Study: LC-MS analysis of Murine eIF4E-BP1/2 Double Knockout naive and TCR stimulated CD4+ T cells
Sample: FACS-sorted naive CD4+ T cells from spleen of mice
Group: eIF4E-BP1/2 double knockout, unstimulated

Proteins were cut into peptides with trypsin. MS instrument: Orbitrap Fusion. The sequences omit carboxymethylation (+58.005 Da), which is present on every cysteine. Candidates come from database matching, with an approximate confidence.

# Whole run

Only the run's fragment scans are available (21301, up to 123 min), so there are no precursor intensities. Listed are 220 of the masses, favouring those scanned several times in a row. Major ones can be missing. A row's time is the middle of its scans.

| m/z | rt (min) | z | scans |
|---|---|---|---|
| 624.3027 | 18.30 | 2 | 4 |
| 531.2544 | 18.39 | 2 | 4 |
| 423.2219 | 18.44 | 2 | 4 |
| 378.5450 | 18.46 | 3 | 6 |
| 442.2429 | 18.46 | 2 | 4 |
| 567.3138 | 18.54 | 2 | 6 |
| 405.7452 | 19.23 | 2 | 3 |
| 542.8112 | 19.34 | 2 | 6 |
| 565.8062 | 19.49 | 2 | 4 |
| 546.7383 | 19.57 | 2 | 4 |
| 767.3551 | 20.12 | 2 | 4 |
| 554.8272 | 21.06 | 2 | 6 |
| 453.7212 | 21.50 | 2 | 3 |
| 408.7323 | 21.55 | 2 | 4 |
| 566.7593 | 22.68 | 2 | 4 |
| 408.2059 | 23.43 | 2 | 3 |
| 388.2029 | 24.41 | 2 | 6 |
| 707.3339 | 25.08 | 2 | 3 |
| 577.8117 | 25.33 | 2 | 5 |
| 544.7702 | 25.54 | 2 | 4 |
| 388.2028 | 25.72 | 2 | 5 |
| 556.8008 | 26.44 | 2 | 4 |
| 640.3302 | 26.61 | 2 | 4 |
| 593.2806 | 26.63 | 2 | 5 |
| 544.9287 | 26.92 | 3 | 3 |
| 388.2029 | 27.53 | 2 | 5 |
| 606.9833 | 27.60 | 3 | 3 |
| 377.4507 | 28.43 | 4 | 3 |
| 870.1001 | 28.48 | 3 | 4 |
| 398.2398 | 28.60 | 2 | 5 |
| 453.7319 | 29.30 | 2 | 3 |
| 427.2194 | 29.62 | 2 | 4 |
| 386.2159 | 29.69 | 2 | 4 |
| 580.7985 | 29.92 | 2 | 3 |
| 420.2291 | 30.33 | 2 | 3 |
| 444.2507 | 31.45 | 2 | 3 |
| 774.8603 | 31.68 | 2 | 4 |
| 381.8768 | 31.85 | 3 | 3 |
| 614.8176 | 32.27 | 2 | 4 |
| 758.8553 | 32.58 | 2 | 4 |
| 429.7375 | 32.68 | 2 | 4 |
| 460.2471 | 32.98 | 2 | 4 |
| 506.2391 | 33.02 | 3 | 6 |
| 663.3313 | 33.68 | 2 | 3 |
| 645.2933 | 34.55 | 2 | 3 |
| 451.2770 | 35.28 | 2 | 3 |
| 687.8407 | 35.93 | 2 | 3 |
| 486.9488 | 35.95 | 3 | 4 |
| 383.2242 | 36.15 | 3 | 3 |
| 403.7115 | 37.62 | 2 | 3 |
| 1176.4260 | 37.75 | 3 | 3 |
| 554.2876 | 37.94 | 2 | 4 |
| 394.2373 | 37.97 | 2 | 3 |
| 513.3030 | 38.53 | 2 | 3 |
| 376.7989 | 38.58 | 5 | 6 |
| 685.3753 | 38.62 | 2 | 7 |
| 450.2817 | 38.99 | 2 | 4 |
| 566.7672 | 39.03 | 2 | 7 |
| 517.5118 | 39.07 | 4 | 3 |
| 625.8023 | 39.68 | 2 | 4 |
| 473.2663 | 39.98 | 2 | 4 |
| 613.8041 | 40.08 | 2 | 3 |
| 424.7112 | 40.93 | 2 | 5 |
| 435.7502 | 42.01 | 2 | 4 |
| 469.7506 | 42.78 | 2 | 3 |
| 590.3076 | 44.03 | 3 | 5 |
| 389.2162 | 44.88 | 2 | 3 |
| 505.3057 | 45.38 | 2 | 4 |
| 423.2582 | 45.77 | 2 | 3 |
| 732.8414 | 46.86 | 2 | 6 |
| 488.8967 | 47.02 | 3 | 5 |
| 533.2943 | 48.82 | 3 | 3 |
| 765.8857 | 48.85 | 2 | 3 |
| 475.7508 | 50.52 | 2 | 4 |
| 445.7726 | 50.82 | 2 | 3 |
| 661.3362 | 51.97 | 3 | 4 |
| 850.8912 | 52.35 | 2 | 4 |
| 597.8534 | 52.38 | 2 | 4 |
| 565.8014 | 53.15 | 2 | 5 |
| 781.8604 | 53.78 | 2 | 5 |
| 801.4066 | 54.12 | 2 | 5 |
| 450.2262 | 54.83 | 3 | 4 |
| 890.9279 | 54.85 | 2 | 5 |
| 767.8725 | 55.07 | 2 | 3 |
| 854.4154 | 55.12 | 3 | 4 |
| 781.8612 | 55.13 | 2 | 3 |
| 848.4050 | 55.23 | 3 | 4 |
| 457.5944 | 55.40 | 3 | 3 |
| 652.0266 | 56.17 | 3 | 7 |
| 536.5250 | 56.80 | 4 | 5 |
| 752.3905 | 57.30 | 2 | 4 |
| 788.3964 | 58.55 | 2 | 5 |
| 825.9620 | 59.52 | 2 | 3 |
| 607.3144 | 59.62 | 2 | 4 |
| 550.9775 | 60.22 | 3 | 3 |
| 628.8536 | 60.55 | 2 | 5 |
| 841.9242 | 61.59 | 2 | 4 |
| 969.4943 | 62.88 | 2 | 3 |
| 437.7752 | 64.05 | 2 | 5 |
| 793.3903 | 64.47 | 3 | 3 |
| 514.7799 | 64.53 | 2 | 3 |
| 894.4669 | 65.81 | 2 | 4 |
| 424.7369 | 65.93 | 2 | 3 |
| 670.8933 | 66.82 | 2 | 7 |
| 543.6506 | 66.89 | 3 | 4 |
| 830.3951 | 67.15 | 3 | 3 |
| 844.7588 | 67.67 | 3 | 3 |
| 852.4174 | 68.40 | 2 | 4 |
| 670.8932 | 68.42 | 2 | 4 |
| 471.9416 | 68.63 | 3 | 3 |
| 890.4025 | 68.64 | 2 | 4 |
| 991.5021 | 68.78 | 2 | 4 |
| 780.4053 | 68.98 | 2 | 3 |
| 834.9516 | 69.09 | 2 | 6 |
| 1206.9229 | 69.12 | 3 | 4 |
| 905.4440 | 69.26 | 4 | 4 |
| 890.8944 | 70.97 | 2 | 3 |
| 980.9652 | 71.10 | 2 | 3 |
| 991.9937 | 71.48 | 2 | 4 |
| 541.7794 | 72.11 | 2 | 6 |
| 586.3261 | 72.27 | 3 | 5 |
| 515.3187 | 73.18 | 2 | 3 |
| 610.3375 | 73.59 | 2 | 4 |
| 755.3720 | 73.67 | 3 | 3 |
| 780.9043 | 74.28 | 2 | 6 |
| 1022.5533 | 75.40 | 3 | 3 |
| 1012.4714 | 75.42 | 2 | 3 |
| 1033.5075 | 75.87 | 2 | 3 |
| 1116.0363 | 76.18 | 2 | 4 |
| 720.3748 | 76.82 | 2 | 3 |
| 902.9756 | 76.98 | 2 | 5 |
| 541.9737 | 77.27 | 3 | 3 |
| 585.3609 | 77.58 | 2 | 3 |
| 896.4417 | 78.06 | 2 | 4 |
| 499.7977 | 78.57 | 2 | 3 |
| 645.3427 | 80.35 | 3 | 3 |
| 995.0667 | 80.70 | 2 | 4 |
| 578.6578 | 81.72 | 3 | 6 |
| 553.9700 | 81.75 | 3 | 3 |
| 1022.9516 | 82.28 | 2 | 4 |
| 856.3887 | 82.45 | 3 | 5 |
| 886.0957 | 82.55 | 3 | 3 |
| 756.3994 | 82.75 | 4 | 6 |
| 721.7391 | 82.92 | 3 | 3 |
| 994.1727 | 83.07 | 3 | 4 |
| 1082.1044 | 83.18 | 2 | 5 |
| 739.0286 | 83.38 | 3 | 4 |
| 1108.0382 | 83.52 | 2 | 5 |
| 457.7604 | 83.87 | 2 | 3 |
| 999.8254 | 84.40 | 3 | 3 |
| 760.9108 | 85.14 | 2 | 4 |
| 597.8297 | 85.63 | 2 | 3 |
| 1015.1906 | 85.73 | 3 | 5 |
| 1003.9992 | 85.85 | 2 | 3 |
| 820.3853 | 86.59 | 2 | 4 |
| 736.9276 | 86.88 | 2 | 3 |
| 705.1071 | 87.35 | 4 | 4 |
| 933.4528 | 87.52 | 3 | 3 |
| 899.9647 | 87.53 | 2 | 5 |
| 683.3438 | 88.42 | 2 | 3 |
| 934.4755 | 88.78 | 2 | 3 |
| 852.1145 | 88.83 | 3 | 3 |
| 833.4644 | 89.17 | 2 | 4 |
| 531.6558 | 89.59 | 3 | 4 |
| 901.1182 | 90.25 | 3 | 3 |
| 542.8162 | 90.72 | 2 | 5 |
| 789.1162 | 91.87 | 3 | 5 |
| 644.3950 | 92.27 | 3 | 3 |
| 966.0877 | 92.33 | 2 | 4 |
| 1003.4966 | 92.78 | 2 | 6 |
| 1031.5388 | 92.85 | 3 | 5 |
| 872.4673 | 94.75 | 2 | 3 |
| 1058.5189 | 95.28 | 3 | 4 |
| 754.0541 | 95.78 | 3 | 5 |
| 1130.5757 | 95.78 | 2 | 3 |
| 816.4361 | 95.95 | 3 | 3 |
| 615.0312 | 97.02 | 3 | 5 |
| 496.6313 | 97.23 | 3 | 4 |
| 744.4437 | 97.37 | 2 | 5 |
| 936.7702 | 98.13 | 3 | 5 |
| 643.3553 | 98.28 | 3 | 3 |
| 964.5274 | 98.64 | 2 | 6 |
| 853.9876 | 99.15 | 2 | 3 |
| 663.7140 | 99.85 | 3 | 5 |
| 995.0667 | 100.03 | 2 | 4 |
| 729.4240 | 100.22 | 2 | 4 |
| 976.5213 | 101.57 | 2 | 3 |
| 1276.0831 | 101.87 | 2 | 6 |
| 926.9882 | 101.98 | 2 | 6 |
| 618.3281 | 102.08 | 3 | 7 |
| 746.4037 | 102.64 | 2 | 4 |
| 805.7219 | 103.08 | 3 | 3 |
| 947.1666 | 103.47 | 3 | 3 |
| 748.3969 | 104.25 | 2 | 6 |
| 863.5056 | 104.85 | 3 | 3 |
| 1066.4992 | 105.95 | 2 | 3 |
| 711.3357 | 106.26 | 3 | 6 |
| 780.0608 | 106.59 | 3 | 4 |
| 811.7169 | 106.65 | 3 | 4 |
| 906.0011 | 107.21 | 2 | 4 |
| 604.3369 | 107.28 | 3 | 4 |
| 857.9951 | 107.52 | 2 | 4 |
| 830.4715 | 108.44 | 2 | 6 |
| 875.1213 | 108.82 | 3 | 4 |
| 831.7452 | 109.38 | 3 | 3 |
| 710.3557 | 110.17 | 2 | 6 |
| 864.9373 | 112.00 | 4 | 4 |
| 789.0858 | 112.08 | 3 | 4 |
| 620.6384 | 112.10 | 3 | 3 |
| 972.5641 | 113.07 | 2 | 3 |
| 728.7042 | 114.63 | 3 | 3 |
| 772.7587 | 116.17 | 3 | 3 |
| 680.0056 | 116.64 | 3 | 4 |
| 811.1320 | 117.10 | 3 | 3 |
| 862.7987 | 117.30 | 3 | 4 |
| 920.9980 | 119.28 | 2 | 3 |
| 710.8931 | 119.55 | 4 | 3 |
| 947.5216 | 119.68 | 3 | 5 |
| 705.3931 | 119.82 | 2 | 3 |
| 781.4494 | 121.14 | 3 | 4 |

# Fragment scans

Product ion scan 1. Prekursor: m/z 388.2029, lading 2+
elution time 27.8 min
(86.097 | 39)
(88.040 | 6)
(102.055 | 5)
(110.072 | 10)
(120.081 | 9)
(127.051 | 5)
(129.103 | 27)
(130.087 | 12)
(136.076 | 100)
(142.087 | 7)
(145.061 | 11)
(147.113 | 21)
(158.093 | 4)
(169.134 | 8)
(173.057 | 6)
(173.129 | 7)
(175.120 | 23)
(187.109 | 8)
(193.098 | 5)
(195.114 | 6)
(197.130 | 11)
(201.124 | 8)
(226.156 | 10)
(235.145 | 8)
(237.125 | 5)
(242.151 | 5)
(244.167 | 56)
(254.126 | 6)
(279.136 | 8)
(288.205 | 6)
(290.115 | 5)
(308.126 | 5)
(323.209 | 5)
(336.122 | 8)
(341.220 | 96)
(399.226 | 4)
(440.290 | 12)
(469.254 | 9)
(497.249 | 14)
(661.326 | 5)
Putative IDs:
- DGYVPPK (0.99)
From: Coronin-1A (Coro1a, O89053)
What each peak is:
147.113 y1
244.167 y2
341.220 y3
440.290 y4
173.057 b2
336.122 b3
129.103 y1-H2O
130.087 y1-NH3
226.156 y2-H2O
323.209 y3-H2O
88.040 a1
145.061 a2
308.126 a3
169.134 int. VP-CO
195.114 int. PP
197.130 int. VP
136.076 imm(Y)

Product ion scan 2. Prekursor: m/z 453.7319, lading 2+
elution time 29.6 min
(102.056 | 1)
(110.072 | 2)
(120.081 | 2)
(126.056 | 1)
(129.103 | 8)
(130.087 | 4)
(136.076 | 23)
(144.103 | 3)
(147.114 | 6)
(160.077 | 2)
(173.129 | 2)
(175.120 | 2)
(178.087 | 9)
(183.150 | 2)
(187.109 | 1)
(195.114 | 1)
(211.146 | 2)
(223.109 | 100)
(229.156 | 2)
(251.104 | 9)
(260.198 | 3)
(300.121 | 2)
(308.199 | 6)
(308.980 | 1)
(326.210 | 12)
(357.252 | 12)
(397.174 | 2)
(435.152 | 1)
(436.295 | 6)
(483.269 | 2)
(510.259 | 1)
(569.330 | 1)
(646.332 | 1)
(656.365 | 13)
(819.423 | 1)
Putative IDs:
- SYSDPPLK (0.99)
From: Heterogeneous nuclear ribonucleoprotein F (Hnrnpf, Q9Z2X1)
What each peak is:
147.114 y1
260.198 y2
357.252 y3
569.330 y5
656.365 y6
819.423 y7
251.104 b2
129.103 y1-H2O
130.087 y1-NH3
436.295 y4-H2O
435.152 b4-H2O
223.109 a2
183.150 int. PL-CO
195.114 int. PP
211.146 int. PL
300.121 int. SDP
308.199 int. PPL
397.174 int. SDPP
136.076 imm(Y)

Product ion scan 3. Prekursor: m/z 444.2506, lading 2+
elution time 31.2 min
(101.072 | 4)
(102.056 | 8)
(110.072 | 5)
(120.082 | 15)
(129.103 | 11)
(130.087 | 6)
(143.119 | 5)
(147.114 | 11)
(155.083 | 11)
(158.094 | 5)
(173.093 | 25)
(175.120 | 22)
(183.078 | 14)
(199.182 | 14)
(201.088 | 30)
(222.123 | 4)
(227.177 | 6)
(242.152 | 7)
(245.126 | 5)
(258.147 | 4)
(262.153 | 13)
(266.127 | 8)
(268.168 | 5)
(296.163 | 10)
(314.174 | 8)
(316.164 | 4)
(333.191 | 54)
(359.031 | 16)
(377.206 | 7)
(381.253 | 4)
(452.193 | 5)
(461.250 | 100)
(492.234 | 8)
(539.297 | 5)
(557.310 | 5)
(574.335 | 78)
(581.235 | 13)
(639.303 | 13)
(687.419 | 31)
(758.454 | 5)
Putative IDs:
- EALLQASR (0.99)
From: Moesin (Msn, P26041)
What each peak is:
175.120 y1
262.153 y2
333.191 y3
461.250 y4
574.335 y5
687.419 y6
758.454 y7
201.088 b2
314.174 b3
158.094 y1-NH3
245.126 y2-NH3
316.164 y3-NH3
222.123 y4-H2O++
557.310 y5-NH3
183.078 b2-H2O
296.163 b3-H2O
102.056 a1
173.093 a2
199.182 int. LL-CO
227.177 int. LL
242.152 int. LQ
101.072 imm(Q)

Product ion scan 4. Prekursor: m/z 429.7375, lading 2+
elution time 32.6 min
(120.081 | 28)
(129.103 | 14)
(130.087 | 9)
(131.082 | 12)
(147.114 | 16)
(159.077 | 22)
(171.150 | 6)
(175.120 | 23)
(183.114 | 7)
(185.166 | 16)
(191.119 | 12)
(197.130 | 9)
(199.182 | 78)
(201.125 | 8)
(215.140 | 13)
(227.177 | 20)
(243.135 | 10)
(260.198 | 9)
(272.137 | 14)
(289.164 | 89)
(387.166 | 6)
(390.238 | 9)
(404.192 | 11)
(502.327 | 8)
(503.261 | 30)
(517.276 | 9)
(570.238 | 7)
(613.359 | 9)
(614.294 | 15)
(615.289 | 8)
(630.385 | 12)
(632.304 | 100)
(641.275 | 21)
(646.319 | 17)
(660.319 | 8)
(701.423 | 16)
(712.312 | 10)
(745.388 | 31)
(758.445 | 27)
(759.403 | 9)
Putative IDs:
- LLEVDNR (0.99)
From: Cytochrome c oxidase subunit 2 (Mtco2, P00405)
What each peak is:
175.120 y1
289.164 y2
404.192 y3
503.261 y4
632.304 y5
745.388 y6
227.177 b2
272.137 y2-NH3
387.166 y3-NH3
614.294 y5-H2O
199.182 a2
215.140 int. LE-CO
243.135 int. LE

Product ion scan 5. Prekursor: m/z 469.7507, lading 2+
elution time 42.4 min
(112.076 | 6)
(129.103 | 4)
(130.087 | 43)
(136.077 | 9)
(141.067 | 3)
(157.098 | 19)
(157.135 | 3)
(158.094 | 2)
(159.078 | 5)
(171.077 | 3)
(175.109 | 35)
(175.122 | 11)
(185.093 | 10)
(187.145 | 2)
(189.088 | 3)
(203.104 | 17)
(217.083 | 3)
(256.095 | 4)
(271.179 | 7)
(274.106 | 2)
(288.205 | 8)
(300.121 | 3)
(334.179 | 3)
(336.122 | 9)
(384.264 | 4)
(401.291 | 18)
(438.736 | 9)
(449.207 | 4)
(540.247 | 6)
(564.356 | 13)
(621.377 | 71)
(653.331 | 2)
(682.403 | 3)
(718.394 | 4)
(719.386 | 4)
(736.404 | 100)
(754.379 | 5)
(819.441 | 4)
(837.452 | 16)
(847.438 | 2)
Putative IDs:
- TTDGYLLR (0.99)
From: Small ribosomal subunit protein eS1 (Rps3a, P97351)
What each peak is:
175.122 y1
288.205 y2
401.291 y3
564.356 y4
621.377 y5
736.404 y6
837.452 y7
203.104 b2
158.094 y1-NH3
271.179 y2-NH3
384.264 y3-NH3
718.394 y6-H2O
819.441 y7-H2O
185.093 b2-H2O
300.121 b3-H2O
175.109 a2
189.088 int. TD-CO
217.083 int. TD
256.095 int. TDG-H2O
274.106 int. TDG
334.179 int. GYL
336.122 int. DGY
449.207 int. DGYL
136.077 imm(Y)

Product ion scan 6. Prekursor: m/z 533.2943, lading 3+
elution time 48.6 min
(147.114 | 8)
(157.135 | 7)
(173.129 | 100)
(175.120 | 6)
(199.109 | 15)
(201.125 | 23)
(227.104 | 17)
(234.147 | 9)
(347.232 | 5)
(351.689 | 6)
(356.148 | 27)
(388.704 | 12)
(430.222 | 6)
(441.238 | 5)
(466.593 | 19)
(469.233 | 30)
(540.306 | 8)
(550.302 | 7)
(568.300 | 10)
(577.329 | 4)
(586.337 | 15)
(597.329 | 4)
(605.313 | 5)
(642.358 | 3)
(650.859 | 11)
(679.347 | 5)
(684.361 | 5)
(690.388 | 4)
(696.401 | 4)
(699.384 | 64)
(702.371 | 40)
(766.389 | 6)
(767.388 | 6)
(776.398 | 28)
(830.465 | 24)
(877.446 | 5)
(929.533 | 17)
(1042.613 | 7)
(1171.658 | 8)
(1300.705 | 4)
Putative IDs:
- TVPEELVKPEELSK (0.99)
From: Pre-mRNA-processing factor 19 (Prpf19, Q99KP6)
What each peak is:
147.114 y1
234.147 y2
347.232 y3
605.313 y5
702.371 y6
351.689 y6++
830.465 y7
929.533 y8
1042.613 y9
1171.658 y10
586.337 y10++
1300.705 y11
650.859 y11++
699.384 y12++
466.593 y12+++
201.125 b2
684.361 y6-H2O
577.329 y10-H2O++
690.388 y12-H2O++
173.129 a2
199.109 int. PE-CO
227.104 int. PE
356.148 int. PEE
469.233 int. PEEL
568.300 int. PEELV
696.401 int. PEELVK

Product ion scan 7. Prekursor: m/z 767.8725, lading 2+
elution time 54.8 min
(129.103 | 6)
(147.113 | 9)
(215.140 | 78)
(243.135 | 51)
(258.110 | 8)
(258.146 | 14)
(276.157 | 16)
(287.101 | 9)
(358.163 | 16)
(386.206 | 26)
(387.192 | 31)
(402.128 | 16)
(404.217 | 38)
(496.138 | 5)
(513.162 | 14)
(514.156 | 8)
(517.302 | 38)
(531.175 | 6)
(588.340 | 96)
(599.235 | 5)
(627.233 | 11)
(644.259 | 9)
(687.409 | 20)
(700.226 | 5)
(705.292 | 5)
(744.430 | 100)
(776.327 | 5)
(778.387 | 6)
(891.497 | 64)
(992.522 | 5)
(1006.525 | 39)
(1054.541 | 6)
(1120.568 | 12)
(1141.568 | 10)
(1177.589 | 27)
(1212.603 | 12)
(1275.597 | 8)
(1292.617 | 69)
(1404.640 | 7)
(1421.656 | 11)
Putative IDs:
- IEDGNDFGVAIQEK (0.99)
From: Proteasome activator complex subunit 2 (Psme2, P97372)
What each peak is:
147.113 y1
276.157 y2
404.217 y3
517.302 y4
588.340 y5
687.409 y6
744.430 y7
891.497 y8
1006.525 y9
1120.568 y10
1177.589 y11
1292.617 y12
1421.656 y13
243.135 b2
358.163 b3
644.259 b6
129.103 y1-H2O
258.146 y2-H2O
386.206 y3-H2O
387.192 y3-NH3
1275.597 y12-NH3
1404.640 y13-NH3
627.233 b6-NH3
215.140 a2
258.110 int. QE
287.101 int. DGN
402.128 int. DGND

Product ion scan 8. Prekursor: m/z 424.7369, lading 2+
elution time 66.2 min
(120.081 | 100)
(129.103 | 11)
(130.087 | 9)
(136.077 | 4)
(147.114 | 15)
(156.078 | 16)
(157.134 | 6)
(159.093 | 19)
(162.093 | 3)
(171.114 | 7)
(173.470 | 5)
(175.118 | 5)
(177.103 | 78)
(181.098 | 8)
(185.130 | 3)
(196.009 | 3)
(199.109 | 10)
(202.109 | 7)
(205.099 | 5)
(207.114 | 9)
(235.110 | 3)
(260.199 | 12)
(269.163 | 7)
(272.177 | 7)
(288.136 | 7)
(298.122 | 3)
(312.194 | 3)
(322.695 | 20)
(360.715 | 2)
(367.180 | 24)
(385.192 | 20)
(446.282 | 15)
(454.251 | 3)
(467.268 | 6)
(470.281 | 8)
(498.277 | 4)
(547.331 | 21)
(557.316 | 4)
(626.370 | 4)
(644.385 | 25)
Putative IDs:
- GFPTWLK (0.99)
From: Ezrin (Ezr, P26040)
What each peak is:
147.114 y1
260.199 y2
446.282 y3
547.331 y4
644.385 y5
322.695 y5++
205.099 b2
129.103 y1-H2O
130.087 y1-NH3
626.370 y5-H2O
385.192 b4-H2O
177.103 a2
171.114 int. PT-CO
181.098 int. PT-H2O
199.109 int. PT
288.136 int. TW
498.277 int. PTWL
120.081 imm(F)
159.093 imm(W)

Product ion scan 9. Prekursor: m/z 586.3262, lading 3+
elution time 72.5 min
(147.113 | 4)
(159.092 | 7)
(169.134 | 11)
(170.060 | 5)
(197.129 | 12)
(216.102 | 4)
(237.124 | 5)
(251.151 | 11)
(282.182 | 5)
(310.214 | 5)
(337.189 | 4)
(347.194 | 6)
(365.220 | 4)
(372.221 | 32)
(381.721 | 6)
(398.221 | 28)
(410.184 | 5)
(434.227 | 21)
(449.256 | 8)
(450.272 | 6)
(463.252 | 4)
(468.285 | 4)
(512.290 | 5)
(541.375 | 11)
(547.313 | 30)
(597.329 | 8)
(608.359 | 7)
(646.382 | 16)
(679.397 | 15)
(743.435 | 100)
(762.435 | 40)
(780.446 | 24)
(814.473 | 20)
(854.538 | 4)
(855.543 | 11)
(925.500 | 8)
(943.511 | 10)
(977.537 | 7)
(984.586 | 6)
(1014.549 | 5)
Putative IDs:
- IHFPLATYAPVISAEK (0.99)
From: Tubulin alpha-1A chain (Tuba1a, P68369) (or a close relative)
What each peak is:
147.113 y1
347.194 y3
434.227 y4
547.313 y5
646.382 y6
743.435 y7
372.221 y7++
814.473 y8
977.537 y9
251.151 b2
398.221 b3
608.359 b5
679.397 b6
780.446 b7
943.511 b8
1014.549 b9
762.435 b7-H2O
381.721 b7-H2O++
925.500 b8-H2O
463.252 b8-H2O++
169.134 int. PV-CO
197.129 int. PV
282.182 int. PLA
310.214 int. PVI
468.285 int. PVISA
597.329 int. PVISAE

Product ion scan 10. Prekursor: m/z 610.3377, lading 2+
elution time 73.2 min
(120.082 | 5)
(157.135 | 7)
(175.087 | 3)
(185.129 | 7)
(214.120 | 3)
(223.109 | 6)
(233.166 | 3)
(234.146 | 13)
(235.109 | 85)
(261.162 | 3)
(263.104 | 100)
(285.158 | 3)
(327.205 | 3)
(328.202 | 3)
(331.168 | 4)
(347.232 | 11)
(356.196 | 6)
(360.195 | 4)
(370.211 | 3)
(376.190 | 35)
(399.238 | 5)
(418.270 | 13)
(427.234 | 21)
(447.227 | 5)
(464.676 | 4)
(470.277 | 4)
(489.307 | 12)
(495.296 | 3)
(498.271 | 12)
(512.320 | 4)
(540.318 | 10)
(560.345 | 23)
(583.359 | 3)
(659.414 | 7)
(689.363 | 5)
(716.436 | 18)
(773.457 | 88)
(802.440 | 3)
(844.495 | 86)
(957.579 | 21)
Putative IDs:
- DFLAGGVAAAISK (0.99)
From: ADP/ATP translocase 2 (Slc25a5, P51881)
What each peak is:
234.146 y2
347.232 y3
418.270 y4
489.307 y5
560.345 y6
659.414 y7
716.436 y8
773.457 y9
844.495 y10
957.579 y11
263.104 b2
376.190 b3
447.227 b4
235.109 a2
157.135 int. LA-CO
185.129 int. LA
214.120 int. GGV
233.166 int. FL-CO
261.162 int. FL
285.158 int. AGGV
327.205 int. AAAI
120.082 imm(F)

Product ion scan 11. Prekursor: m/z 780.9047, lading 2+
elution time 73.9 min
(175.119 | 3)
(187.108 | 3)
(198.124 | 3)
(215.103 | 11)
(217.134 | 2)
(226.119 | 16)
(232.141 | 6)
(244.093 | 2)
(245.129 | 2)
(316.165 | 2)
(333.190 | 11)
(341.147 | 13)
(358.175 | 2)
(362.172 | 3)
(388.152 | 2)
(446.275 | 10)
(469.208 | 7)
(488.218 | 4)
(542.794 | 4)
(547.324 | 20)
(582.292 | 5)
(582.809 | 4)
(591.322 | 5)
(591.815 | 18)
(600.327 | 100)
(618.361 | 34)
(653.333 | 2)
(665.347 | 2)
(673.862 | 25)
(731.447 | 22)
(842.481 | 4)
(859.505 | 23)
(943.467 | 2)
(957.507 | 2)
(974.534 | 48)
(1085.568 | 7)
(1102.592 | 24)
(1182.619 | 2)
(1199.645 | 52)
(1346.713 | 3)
Putative IDs:
- VDFPQDQLATLTGR (0.99)
From: Malate dehydrogenase, mitochondrial (Mdh2, P08249)
What each peak is:
175.119 y1
232.141 y2
333.190 y3
446.275 y4
547.324 y5
618.361 y6
731.447 y7
859.505 y8
974.534 y9
1102.592 y10
1199.645 y11
600.327 y11++
1346.713 y12
673.862 y12++
215.103 b2
362.172 b3
943.467 b8
316.165 y3-NH3
842.481 y8-NH3
957.507 y9-NH3
1085.568 y10-NH3
542.794 y10-H2O++
1182.619 y11-NH3
591.322 y11-H2O++
591.815 y11-NH3++
665.347 y12-NH3++
187.108 a2
198.124 int. PQ-CO
217.134 int. FP-CO
226.119 int. PQ
244.093 int. QD
245.129 int. FP
341.147 int. PQD
469.208 int. PQDQ
488.218 int. DFPQ
582.292 int. PQDQL
653.333 int. PQDQLA

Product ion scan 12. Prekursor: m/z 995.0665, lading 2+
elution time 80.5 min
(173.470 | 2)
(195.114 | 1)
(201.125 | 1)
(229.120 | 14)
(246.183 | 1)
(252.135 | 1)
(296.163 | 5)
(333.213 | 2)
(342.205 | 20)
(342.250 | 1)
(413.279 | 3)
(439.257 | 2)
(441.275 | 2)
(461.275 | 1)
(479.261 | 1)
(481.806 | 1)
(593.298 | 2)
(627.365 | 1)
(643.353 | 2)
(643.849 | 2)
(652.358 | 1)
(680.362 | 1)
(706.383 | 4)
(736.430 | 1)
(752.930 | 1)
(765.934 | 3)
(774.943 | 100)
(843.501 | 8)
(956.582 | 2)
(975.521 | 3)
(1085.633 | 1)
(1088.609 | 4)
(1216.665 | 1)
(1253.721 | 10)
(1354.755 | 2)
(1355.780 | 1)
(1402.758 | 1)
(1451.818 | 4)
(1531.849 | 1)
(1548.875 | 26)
Putative IDs:
- VELVPPTPAEIPTAIQSVK (0.99)
From: ATP synthase F(0) complex subunit g, mitochondrial (Atp5mg, Q9CPQ8)
What each peak is:
246.183 y2
333.213 y3
461.275 y4
843.501 y8
956.582 y9
1085.633 y10
1253.721 y12
627.365 y12++
1354.755 y13
1451.818 y14
1548.875 y15
774.943 y15++
229.120 b2
342.205 b3
441.275 b4
736.430 b7
1531.849 y15-NH3
765.934 y15-H2O++
201.125 a2
413.279 a4
195.114 int. PP
296.163 int. PPT
439.257 int. ELVP
593.298 int. PPTPAE

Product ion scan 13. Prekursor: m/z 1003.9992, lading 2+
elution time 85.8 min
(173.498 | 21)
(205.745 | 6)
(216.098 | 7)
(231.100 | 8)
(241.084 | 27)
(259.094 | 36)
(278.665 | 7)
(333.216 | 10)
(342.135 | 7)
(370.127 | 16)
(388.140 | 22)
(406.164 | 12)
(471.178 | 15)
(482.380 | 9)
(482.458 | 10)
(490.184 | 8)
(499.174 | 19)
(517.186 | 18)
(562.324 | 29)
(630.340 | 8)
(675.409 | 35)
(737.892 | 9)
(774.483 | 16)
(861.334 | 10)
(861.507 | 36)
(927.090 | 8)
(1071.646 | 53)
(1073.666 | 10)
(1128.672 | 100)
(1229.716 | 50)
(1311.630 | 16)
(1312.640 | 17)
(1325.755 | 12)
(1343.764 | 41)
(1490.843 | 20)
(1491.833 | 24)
Putative IDs:
- EEEEFNTGPLSVLTQSVK (0.99)
From: Small nuclear ribonucleoprotein Sm D2 (Snrpd2, P62317)
What each peak is:
333.216 y3
562.324 y5
675.409 y6
774.483 y7
861.507 y8
1071.646 y10
1128.672 y11
1229.716 y12
1343.764 y13
1490.843 y14
259.094 b2
388.140 b3
517.186 b4
1325.755 y13-H2O
241.084 b2-H2O
370.127 b3-H2O
499.174 b4-H2O
861.334 b7-H2O
231.100 a2
216.098 int. NT
406.164 int. EEF

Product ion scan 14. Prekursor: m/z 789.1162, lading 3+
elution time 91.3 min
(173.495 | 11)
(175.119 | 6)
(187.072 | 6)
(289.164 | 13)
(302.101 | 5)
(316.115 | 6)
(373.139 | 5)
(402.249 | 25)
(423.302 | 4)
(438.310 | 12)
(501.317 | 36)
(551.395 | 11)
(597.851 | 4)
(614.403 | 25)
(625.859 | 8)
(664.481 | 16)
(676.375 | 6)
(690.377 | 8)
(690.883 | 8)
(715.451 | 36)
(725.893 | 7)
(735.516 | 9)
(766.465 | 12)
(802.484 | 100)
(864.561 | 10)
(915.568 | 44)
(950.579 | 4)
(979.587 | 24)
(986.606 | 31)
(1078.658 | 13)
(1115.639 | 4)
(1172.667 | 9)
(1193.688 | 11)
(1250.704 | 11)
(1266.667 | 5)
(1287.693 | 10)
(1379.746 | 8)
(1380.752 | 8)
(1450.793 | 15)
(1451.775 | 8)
Putative IDs:
- KPLVIIAEDVDGEALSTLVLNR (0.99)
From: 60 kDa heat shock protein, mitochondrial (Hspd1, P63038)
What each peak is:
175.119 y1
289.164 y2
402.249 y3
501.317 y4
614.403 y5
715.451 y6
802.484 y7
915.568 y8
986.606 y9
1115.639 y10
1172.667 y11
1287.693 y12
676.375 y19+++
438.310 b4
551.395 b5
664.481 b6
735.516 b7
864.561 b8
979.587 b9
1078.658 b10
1193.688 b11
1250.704 b12
625.859 b12++
1379.746 b13
690.377 b13++
1450.793 b14
725.893 b14++
187.072 int. GE
302.101 int. DGE
316.115 int. AED
373.139 int. DGEA
423.302 int. PLVI
690.883 b13++ 13C
1380.752 b13 13C

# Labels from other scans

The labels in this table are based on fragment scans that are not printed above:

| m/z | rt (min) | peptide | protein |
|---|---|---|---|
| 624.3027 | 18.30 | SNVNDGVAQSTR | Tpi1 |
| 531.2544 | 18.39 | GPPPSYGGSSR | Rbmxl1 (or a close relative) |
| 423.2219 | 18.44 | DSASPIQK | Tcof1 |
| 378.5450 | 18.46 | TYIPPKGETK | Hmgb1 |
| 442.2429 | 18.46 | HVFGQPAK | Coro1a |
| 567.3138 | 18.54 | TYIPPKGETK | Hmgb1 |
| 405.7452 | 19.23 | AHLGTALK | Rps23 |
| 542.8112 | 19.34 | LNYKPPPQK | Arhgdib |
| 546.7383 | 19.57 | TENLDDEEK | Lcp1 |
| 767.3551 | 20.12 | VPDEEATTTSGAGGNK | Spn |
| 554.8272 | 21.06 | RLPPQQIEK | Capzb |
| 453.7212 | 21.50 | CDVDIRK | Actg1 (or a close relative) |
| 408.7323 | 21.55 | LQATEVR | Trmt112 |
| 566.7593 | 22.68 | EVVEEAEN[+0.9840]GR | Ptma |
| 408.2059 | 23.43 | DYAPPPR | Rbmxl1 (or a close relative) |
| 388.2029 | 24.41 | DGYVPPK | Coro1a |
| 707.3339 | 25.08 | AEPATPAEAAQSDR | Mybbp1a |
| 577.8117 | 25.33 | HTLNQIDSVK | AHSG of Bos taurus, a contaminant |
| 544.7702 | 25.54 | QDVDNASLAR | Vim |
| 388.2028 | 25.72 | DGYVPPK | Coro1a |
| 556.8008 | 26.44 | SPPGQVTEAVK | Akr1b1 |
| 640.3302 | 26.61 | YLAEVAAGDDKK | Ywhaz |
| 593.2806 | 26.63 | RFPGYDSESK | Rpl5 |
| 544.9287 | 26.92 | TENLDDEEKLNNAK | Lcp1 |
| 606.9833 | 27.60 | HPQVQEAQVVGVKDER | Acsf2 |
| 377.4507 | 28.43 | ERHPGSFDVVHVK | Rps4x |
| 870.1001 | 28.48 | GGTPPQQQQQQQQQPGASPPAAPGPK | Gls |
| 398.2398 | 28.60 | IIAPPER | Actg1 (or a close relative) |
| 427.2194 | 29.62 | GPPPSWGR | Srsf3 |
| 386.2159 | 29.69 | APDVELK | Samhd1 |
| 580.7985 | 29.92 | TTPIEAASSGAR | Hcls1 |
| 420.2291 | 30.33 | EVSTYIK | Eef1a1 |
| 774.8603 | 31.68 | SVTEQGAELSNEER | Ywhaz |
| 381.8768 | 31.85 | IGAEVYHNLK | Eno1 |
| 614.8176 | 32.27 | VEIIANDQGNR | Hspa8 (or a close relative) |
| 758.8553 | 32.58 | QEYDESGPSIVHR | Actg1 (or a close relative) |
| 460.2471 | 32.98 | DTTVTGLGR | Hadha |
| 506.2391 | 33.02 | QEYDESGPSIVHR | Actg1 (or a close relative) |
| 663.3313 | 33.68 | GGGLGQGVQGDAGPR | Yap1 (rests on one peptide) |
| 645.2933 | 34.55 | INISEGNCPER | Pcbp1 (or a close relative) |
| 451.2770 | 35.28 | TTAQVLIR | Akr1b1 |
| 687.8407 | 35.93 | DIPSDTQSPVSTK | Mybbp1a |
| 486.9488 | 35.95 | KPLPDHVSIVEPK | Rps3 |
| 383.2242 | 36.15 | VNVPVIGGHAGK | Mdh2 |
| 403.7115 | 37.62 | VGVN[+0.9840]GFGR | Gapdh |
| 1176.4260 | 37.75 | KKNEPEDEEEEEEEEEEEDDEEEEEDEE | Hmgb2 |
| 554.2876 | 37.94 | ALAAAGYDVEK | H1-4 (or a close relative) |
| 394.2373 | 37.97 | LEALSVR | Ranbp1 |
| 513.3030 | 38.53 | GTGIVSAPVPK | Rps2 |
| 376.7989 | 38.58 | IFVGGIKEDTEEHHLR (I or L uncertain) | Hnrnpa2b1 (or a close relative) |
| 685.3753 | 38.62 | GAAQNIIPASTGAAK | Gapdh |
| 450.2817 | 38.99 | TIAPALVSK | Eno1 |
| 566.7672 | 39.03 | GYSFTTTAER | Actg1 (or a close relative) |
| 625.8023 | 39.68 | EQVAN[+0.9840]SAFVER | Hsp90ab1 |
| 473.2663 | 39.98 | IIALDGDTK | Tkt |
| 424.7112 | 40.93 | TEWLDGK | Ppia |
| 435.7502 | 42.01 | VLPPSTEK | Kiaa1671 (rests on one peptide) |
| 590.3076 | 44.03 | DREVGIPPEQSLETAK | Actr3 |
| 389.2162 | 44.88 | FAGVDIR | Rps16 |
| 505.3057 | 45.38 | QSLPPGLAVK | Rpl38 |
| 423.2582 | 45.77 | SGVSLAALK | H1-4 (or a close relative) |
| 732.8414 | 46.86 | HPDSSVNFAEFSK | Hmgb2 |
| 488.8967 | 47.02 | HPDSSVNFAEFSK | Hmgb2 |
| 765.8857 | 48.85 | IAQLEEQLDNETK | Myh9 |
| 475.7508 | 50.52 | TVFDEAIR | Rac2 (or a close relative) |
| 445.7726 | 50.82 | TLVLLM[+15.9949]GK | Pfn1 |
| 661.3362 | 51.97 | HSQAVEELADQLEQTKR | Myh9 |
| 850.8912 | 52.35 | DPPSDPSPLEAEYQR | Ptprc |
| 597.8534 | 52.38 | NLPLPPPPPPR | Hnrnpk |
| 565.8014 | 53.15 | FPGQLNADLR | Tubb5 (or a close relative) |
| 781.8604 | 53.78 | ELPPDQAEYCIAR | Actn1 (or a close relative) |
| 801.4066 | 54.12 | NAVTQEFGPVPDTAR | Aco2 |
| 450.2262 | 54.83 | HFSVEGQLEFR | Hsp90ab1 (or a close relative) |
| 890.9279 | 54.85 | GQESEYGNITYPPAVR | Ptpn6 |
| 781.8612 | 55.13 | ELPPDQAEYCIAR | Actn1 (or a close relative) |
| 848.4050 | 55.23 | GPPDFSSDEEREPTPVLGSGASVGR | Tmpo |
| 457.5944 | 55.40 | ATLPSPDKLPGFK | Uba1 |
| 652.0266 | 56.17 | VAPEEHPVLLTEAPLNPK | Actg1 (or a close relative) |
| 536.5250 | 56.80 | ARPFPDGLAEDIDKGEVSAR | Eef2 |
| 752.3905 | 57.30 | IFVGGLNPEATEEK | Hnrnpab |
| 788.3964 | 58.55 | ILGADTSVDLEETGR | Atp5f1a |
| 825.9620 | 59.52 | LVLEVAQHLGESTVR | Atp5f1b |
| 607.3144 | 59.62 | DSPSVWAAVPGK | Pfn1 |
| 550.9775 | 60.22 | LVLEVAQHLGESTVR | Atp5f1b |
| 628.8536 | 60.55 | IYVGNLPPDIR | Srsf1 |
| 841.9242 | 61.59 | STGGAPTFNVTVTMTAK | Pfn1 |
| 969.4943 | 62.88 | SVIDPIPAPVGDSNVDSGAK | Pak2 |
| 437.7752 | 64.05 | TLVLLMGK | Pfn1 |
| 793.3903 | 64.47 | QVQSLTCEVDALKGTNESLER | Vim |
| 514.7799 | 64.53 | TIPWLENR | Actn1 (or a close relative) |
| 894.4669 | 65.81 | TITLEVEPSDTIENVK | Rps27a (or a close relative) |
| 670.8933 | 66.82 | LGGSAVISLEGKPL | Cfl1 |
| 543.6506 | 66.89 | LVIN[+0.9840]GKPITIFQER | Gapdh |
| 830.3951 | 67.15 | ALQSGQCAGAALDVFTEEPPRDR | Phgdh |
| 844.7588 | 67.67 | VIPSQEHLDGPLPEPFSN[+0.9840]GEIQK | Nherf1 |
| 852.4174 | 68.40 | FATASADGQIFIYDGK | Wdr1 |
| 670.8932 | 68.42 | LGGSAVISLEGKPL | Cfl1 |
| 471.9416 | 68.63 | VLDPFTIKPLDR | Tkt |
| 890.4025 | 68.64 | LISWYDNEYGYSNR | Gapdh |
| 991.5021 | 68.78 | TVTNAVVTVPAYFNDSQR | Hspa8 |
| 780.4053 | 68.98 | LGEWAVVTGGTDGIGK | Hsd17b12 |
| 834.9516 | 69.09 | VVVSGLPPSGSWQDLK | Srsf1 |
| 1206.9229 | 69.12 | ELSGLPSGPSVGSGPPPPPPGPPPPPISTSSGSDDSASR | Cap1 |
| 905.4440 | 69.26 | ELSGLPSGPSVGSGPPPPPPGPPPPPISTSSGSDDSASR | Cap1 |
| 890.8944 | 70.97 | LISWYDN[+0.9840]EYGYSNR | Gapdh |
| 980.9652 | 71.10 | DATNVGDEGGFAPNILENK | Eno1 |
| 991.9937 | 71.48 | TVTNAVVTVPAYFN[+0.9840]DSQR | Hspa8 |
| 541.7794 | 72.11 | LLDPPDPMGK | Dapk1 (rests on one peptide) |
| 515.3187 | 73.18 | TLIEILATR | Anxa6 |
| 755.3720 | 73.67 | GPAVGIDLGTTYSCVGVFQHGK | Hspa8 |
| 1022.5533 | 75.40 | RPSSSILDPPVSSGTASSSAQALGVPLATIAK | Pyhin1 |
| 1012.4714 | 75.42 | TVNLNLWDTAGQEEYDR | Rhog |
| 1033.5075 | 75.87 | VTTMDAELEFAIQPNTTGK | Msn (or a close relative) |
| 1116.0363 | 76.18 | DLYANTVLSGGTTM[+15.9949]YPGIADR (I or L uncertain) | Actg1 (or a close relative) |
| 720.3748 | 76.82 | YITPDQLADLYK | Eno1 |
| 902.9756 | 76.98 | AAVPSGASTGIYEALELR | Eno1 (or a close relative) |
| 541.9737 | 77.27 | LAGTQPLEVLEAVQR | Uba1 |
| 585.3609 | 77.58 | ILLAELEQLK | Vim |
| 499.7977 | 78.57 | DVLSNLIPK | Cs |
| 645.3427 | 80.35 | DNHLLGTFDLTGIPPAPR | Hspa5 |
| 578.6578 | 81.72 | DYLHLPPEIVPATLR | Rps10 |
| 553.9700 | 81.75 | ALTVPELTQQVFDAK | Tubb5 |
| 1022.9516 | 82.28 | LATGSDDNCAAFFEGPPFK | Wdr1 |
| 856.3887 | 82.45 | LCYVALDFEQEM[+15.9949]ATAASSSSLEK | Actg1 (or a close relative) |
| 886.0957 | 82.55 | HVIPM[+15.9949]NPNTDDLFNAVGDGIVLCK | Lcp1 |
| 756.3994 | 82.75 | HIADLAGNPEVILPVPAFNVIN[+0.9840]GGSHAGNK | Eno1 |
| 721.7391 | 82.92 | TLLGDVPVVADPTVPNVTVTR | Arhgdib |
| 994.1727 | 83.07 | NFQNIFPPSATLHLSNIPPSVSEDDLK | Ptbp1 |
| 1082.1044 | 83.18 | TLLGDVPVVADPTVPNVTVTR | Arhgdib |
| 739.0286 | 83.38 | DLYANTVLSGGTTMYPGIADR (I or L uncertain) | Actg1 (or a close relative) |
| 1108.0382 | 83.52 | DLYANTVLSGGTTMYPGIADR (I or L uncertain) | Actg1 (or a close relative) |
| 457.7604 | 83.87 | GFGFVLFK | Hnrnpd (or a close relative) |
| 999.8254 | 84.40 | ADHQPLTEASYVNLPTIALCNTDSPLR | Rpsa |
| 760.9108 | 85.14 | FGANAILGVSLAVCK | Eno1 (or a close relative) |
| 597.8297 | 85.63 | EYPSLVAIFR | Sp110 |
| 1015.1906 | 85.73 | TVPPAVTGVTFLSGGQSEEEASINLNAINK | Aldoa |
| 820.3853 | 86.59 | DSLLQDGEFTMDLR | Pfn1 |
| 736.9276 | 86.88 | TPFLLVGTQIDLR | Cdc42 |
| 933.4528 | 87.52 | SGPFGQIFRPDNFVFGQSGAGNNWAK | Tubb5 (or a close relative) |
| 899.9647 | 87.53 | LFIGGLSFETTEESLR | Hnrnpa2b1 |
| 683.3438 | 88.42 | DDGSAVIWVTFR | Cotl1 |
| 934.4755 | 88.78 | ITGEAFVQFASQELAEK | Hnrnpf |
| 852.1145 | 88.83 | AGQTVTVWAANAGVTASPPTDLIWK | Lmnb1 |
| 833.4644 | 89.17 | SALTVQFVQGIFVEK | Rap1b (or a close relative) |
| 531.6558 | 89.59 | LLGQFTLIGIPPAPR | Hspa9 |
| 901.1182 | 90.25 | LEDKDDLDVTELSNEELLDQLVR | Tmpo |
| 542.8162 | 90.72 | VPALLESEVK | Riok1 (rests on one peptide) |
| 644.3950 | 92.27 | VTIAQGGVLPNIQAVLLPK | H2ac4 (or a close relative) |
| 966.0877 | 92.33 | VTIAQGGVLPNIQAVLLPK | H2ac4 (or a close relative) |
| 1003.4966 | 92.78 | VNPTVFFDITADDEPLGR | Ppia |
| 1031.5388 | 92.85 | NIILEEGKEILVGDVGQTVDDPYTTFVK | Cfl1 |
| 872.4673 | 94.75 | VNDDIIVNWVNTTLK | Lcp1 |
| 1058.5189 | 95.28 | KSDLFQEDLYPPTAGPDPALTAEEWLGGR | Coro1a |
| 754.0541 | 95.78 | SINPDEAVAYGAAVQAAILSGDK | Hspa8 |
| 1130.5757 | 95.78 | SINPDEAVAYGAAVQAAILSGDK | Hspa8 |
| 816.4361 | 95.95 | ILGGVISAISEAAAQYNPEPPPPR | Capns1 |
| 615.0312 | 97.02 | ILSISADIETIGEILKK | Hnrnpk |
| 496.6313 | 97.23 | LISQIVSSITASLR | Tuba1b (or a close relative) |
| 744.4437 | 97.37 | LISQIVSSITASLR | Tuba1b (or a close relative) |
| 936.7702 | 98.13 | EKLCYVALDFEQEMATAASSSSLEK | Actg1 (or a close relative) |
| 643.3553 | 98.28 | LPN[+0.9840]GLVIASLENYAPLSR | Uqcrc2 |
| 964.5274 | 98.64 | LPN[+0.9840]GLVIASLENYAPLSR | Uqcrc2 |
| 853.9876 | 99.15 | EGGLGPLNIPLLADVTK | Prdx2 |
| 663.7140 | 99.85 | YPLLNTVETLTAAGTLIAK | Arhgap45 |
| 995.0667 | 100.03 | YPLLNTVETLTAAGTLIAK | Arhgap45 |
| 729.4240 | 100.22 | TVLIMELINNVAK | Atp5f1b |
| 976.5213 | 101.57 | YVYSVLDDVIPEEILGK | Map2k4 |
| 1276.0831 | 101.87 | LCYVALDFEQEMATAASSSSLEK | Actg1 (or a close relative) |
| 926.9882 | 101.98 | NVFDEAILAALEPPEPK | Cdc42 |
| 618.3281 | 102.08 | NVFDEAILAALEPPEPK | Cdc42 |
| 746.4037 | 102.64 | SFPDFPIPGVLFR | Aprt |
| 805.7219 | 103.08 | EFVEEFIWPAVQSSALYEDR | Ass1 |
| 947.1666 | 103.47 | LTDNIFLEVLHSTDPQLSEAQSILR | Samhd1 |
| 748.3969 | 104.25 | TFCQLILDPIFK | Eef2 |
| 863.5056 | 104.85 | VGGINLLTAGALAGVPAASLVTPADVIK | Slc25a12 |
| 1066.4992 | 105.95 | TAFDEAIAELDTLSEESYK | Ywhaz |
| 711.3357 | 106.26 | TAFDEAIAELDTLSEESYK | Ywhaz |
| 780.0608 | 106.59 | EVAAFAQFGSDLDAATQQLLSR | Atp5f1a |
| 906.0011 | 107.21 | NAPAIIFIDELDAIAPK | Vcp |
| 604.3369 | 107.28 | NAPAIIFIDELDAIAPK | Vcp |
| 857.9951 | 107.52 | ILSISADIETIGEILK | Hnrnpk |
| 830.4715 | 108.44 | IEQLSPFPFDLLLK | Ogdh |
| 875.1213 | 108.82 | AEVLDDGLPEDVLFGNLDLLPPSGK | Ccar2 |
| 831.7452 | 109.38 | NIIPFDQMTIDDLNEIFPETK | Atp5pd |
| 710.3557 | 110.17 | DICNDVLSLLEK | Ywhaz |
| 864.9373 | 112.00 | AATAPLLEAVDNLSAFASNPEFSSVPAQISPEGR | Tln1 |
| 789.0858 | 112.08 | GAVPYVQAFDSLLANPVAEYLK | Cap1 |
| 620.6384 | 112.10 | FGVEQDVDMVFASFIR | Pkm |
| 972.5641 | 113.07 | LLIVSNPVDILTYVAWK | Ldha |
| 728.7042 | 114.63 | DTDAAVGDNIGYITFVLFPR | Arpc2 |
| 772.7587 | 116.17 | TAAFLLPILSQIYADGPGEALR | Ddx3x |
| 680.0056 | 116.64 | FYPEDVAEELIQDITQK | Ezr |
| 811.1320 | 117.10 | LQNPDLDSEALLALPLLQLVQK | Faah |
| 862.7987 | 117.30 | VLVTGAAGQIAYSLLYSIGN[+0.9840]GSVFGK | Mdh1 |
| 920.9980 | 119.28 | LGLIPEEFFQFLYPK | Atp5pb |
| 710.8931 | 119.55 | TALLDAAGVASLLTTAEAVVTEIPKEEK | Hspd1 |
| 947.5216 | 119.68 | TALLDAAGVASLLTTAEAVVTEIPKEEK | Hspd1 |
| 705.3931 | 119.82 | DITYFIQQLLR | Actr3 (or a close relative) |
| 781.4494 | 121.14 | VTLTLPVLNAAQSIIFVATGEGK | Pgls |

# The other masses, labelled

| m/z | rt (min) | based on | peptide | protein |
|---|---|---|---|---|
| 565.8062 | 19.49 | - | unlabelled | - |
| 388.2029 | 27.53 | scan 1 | DGYVPPK | Coro1a |
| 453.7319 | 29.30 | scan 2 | SYSDPPLK | Hnrnpf |
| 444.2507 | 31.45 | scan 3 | EALLQASR | Msn |
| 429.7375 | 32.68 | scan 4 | LLEVDNR | Mtco2 |
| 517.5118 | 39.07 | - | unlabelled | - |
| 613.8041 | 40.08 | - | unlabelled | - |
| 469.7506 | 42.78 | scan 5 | TTDGYLLR | Rps3a |
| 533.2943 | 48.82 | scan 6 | TVPEELVKPEELSK | Prpf19 |
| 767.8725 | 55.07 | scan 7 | IEDGNDFGVAIQEK | Psme2 |
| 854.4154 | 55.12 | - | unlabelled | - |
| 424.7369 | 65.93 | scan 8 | GFPTWLK | Ezr |
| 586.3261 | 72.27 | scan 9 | IHFPLATYAPVISAEK | Tuba1a (or a close relative) |
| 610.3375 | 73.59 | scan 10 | DFLAGGVAAAISK | Slc25a5 |
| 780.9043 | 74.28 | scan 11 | VDFPQDQLATLTGR | Mdh2 |
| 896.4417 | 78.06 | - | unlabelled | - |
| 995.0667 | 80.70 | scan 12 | VELVPPTPAEIPTAIQSVK | Atp5mg |
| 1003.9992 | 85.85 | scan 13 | EEEEFNTGPLSVLTQSVK | Snrpd2 |
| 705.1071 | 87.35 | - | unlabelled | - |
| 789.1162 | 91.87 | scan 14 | KPLVIIAEDVDGEALSTLVLNR | Hspd1 |
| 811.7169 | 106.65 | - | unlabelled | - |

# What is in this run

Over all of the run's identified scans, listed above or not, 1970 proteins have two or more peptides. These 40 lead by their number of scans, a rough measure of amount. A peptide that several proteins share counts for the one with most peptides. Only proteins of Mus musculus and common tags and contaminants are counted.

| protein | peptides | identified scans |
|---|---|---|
| Actin, cytoplasmic 2 (Actg1, P63260) (or a close relative) | 32 | 279 |
| Myosin-9 (Myh9, Q8VDD5) | 123 | 250 |
| Filamin-A (Flna, Q8BTM8) | 100 | 152 |
| Talin-1 (Tln1, P26039) | 93 | 140 |
| Plastin-2 (Lcp1, Q61233) | 45 | 120 |
| Alpha-enolase (Eno1, P17182) | 29 | 117 |
| Alpha-actinin-1 (Actn1, Q7TPR4) | 52 | 113 |
| Heat shock cognate 71 kDa protein (Hspa8, P63017) | 39 | 111 |
| Heat shock protein HSP 90-beta (Hsp90ab1, P11499) | 43 | 110 |
| Moesin (Msn, P26041) | 49 | 107 |
| Elongation factor 2 (Eef2, P58252) | 43 | 89 |
| Vimentin (Vim, P20152) | 34 | 84 |
| Annexin A6 (Anxa6, P14824) | 49 | 82 |
| Coronin-1A (Coro1a, O89053) | 24 | 79 |
| Glyceraldehyde-3-phosphate dehydrogenase (Gapdh, P16858) | 17 | 79 |
| Lamin-B1 (Lmnb1, P14733) | 41 | 76 |
| Nuclear mitotic apparatus protein 1 (Numa1, E9Q7G0) | 64 | 75 |
| Profilin-1 (Pfn1, P62962) | 10 | 74 |
| Deoxynucleoside triphosphate triphosphohydrolase SAMHD1 (Samhd1, Q60710) | 36 | 73 |
| ATP synthase F(1) complex catalytic subunit beta, mitochondrial (Atp5f1b, P56480) | 24 | 73 |
| Spectrin alpha chain, non-erythrocytic 1 (Sptan1, P16546) | 67 | 72 |
| Pyruvate kinase PKM (Pkm, P52480) | 35 | 71 |
| 14-3-3 protein zeta/delta (Ywhaz, P63101) | 25 | 69 |
| Ubiquitin-like modifier-activating enzyme 1 (Uba1, Q02053) | 36 | 64 |
| ATP synthase F(1) complex subunit alpha, mitochondrial (Atp5f1a, Q03265) | 27 | 64 |
| 60 kDa heat shock protein, mitochondrial (Hspd1, P63038) | 30 | 63 |
| Ubiquitin-ribosomal protein eS31 fusion protein (Rps27a, P62983) | 10 | 61 |
| Tubulin beta-5 chain (Tubb5, P99024) | 23 | 60 |
| Heterogeneous nuclear ribonucleoprotein U (Hnrnpu, Q8VEK3) | 34 | 59 |
| Heterogeneous nuclear ribonucleoproteins A2/B1 (Hnrnpa2b1, O88569) | 22 | 59 |
| Transitional endoplasmic reticulum ATPase (Vcp, Q01853) | 36 | 58 |
| Transketolase (Tkt, P40142) | 32 | 58 |
| Elongation factor 1-alpha 1 (Eef1a1, P10126) | 19 | 57 |
| Heterogeneous nuclear ribonucleoprotein K (Hnrnpk, P61979) | 18 | 56 |
| Ras GTPase-activating-like protein IQGAP1 (Iqgap1, Q9JKF1) | 49 | 55 |
| Adenylyl cyclase-associated protein 1 (Cap1, P40124) | 23 | 55 |
| Rho guanine nucleotide exchange factor 1 (Arhgef1, Q61210) | 30 | 54 |
| High mobility group protein B1 (Hmgb1, P63158) | 15 | 54 |
| Cytoplasmic dynein 1 heavy chain 1 (Dync1h1, Q9JHU4) | 51 | 53 |
| Receptor-type tyrosine-protein phosphatase C (Ptprc, P06800) | 36 | 53 |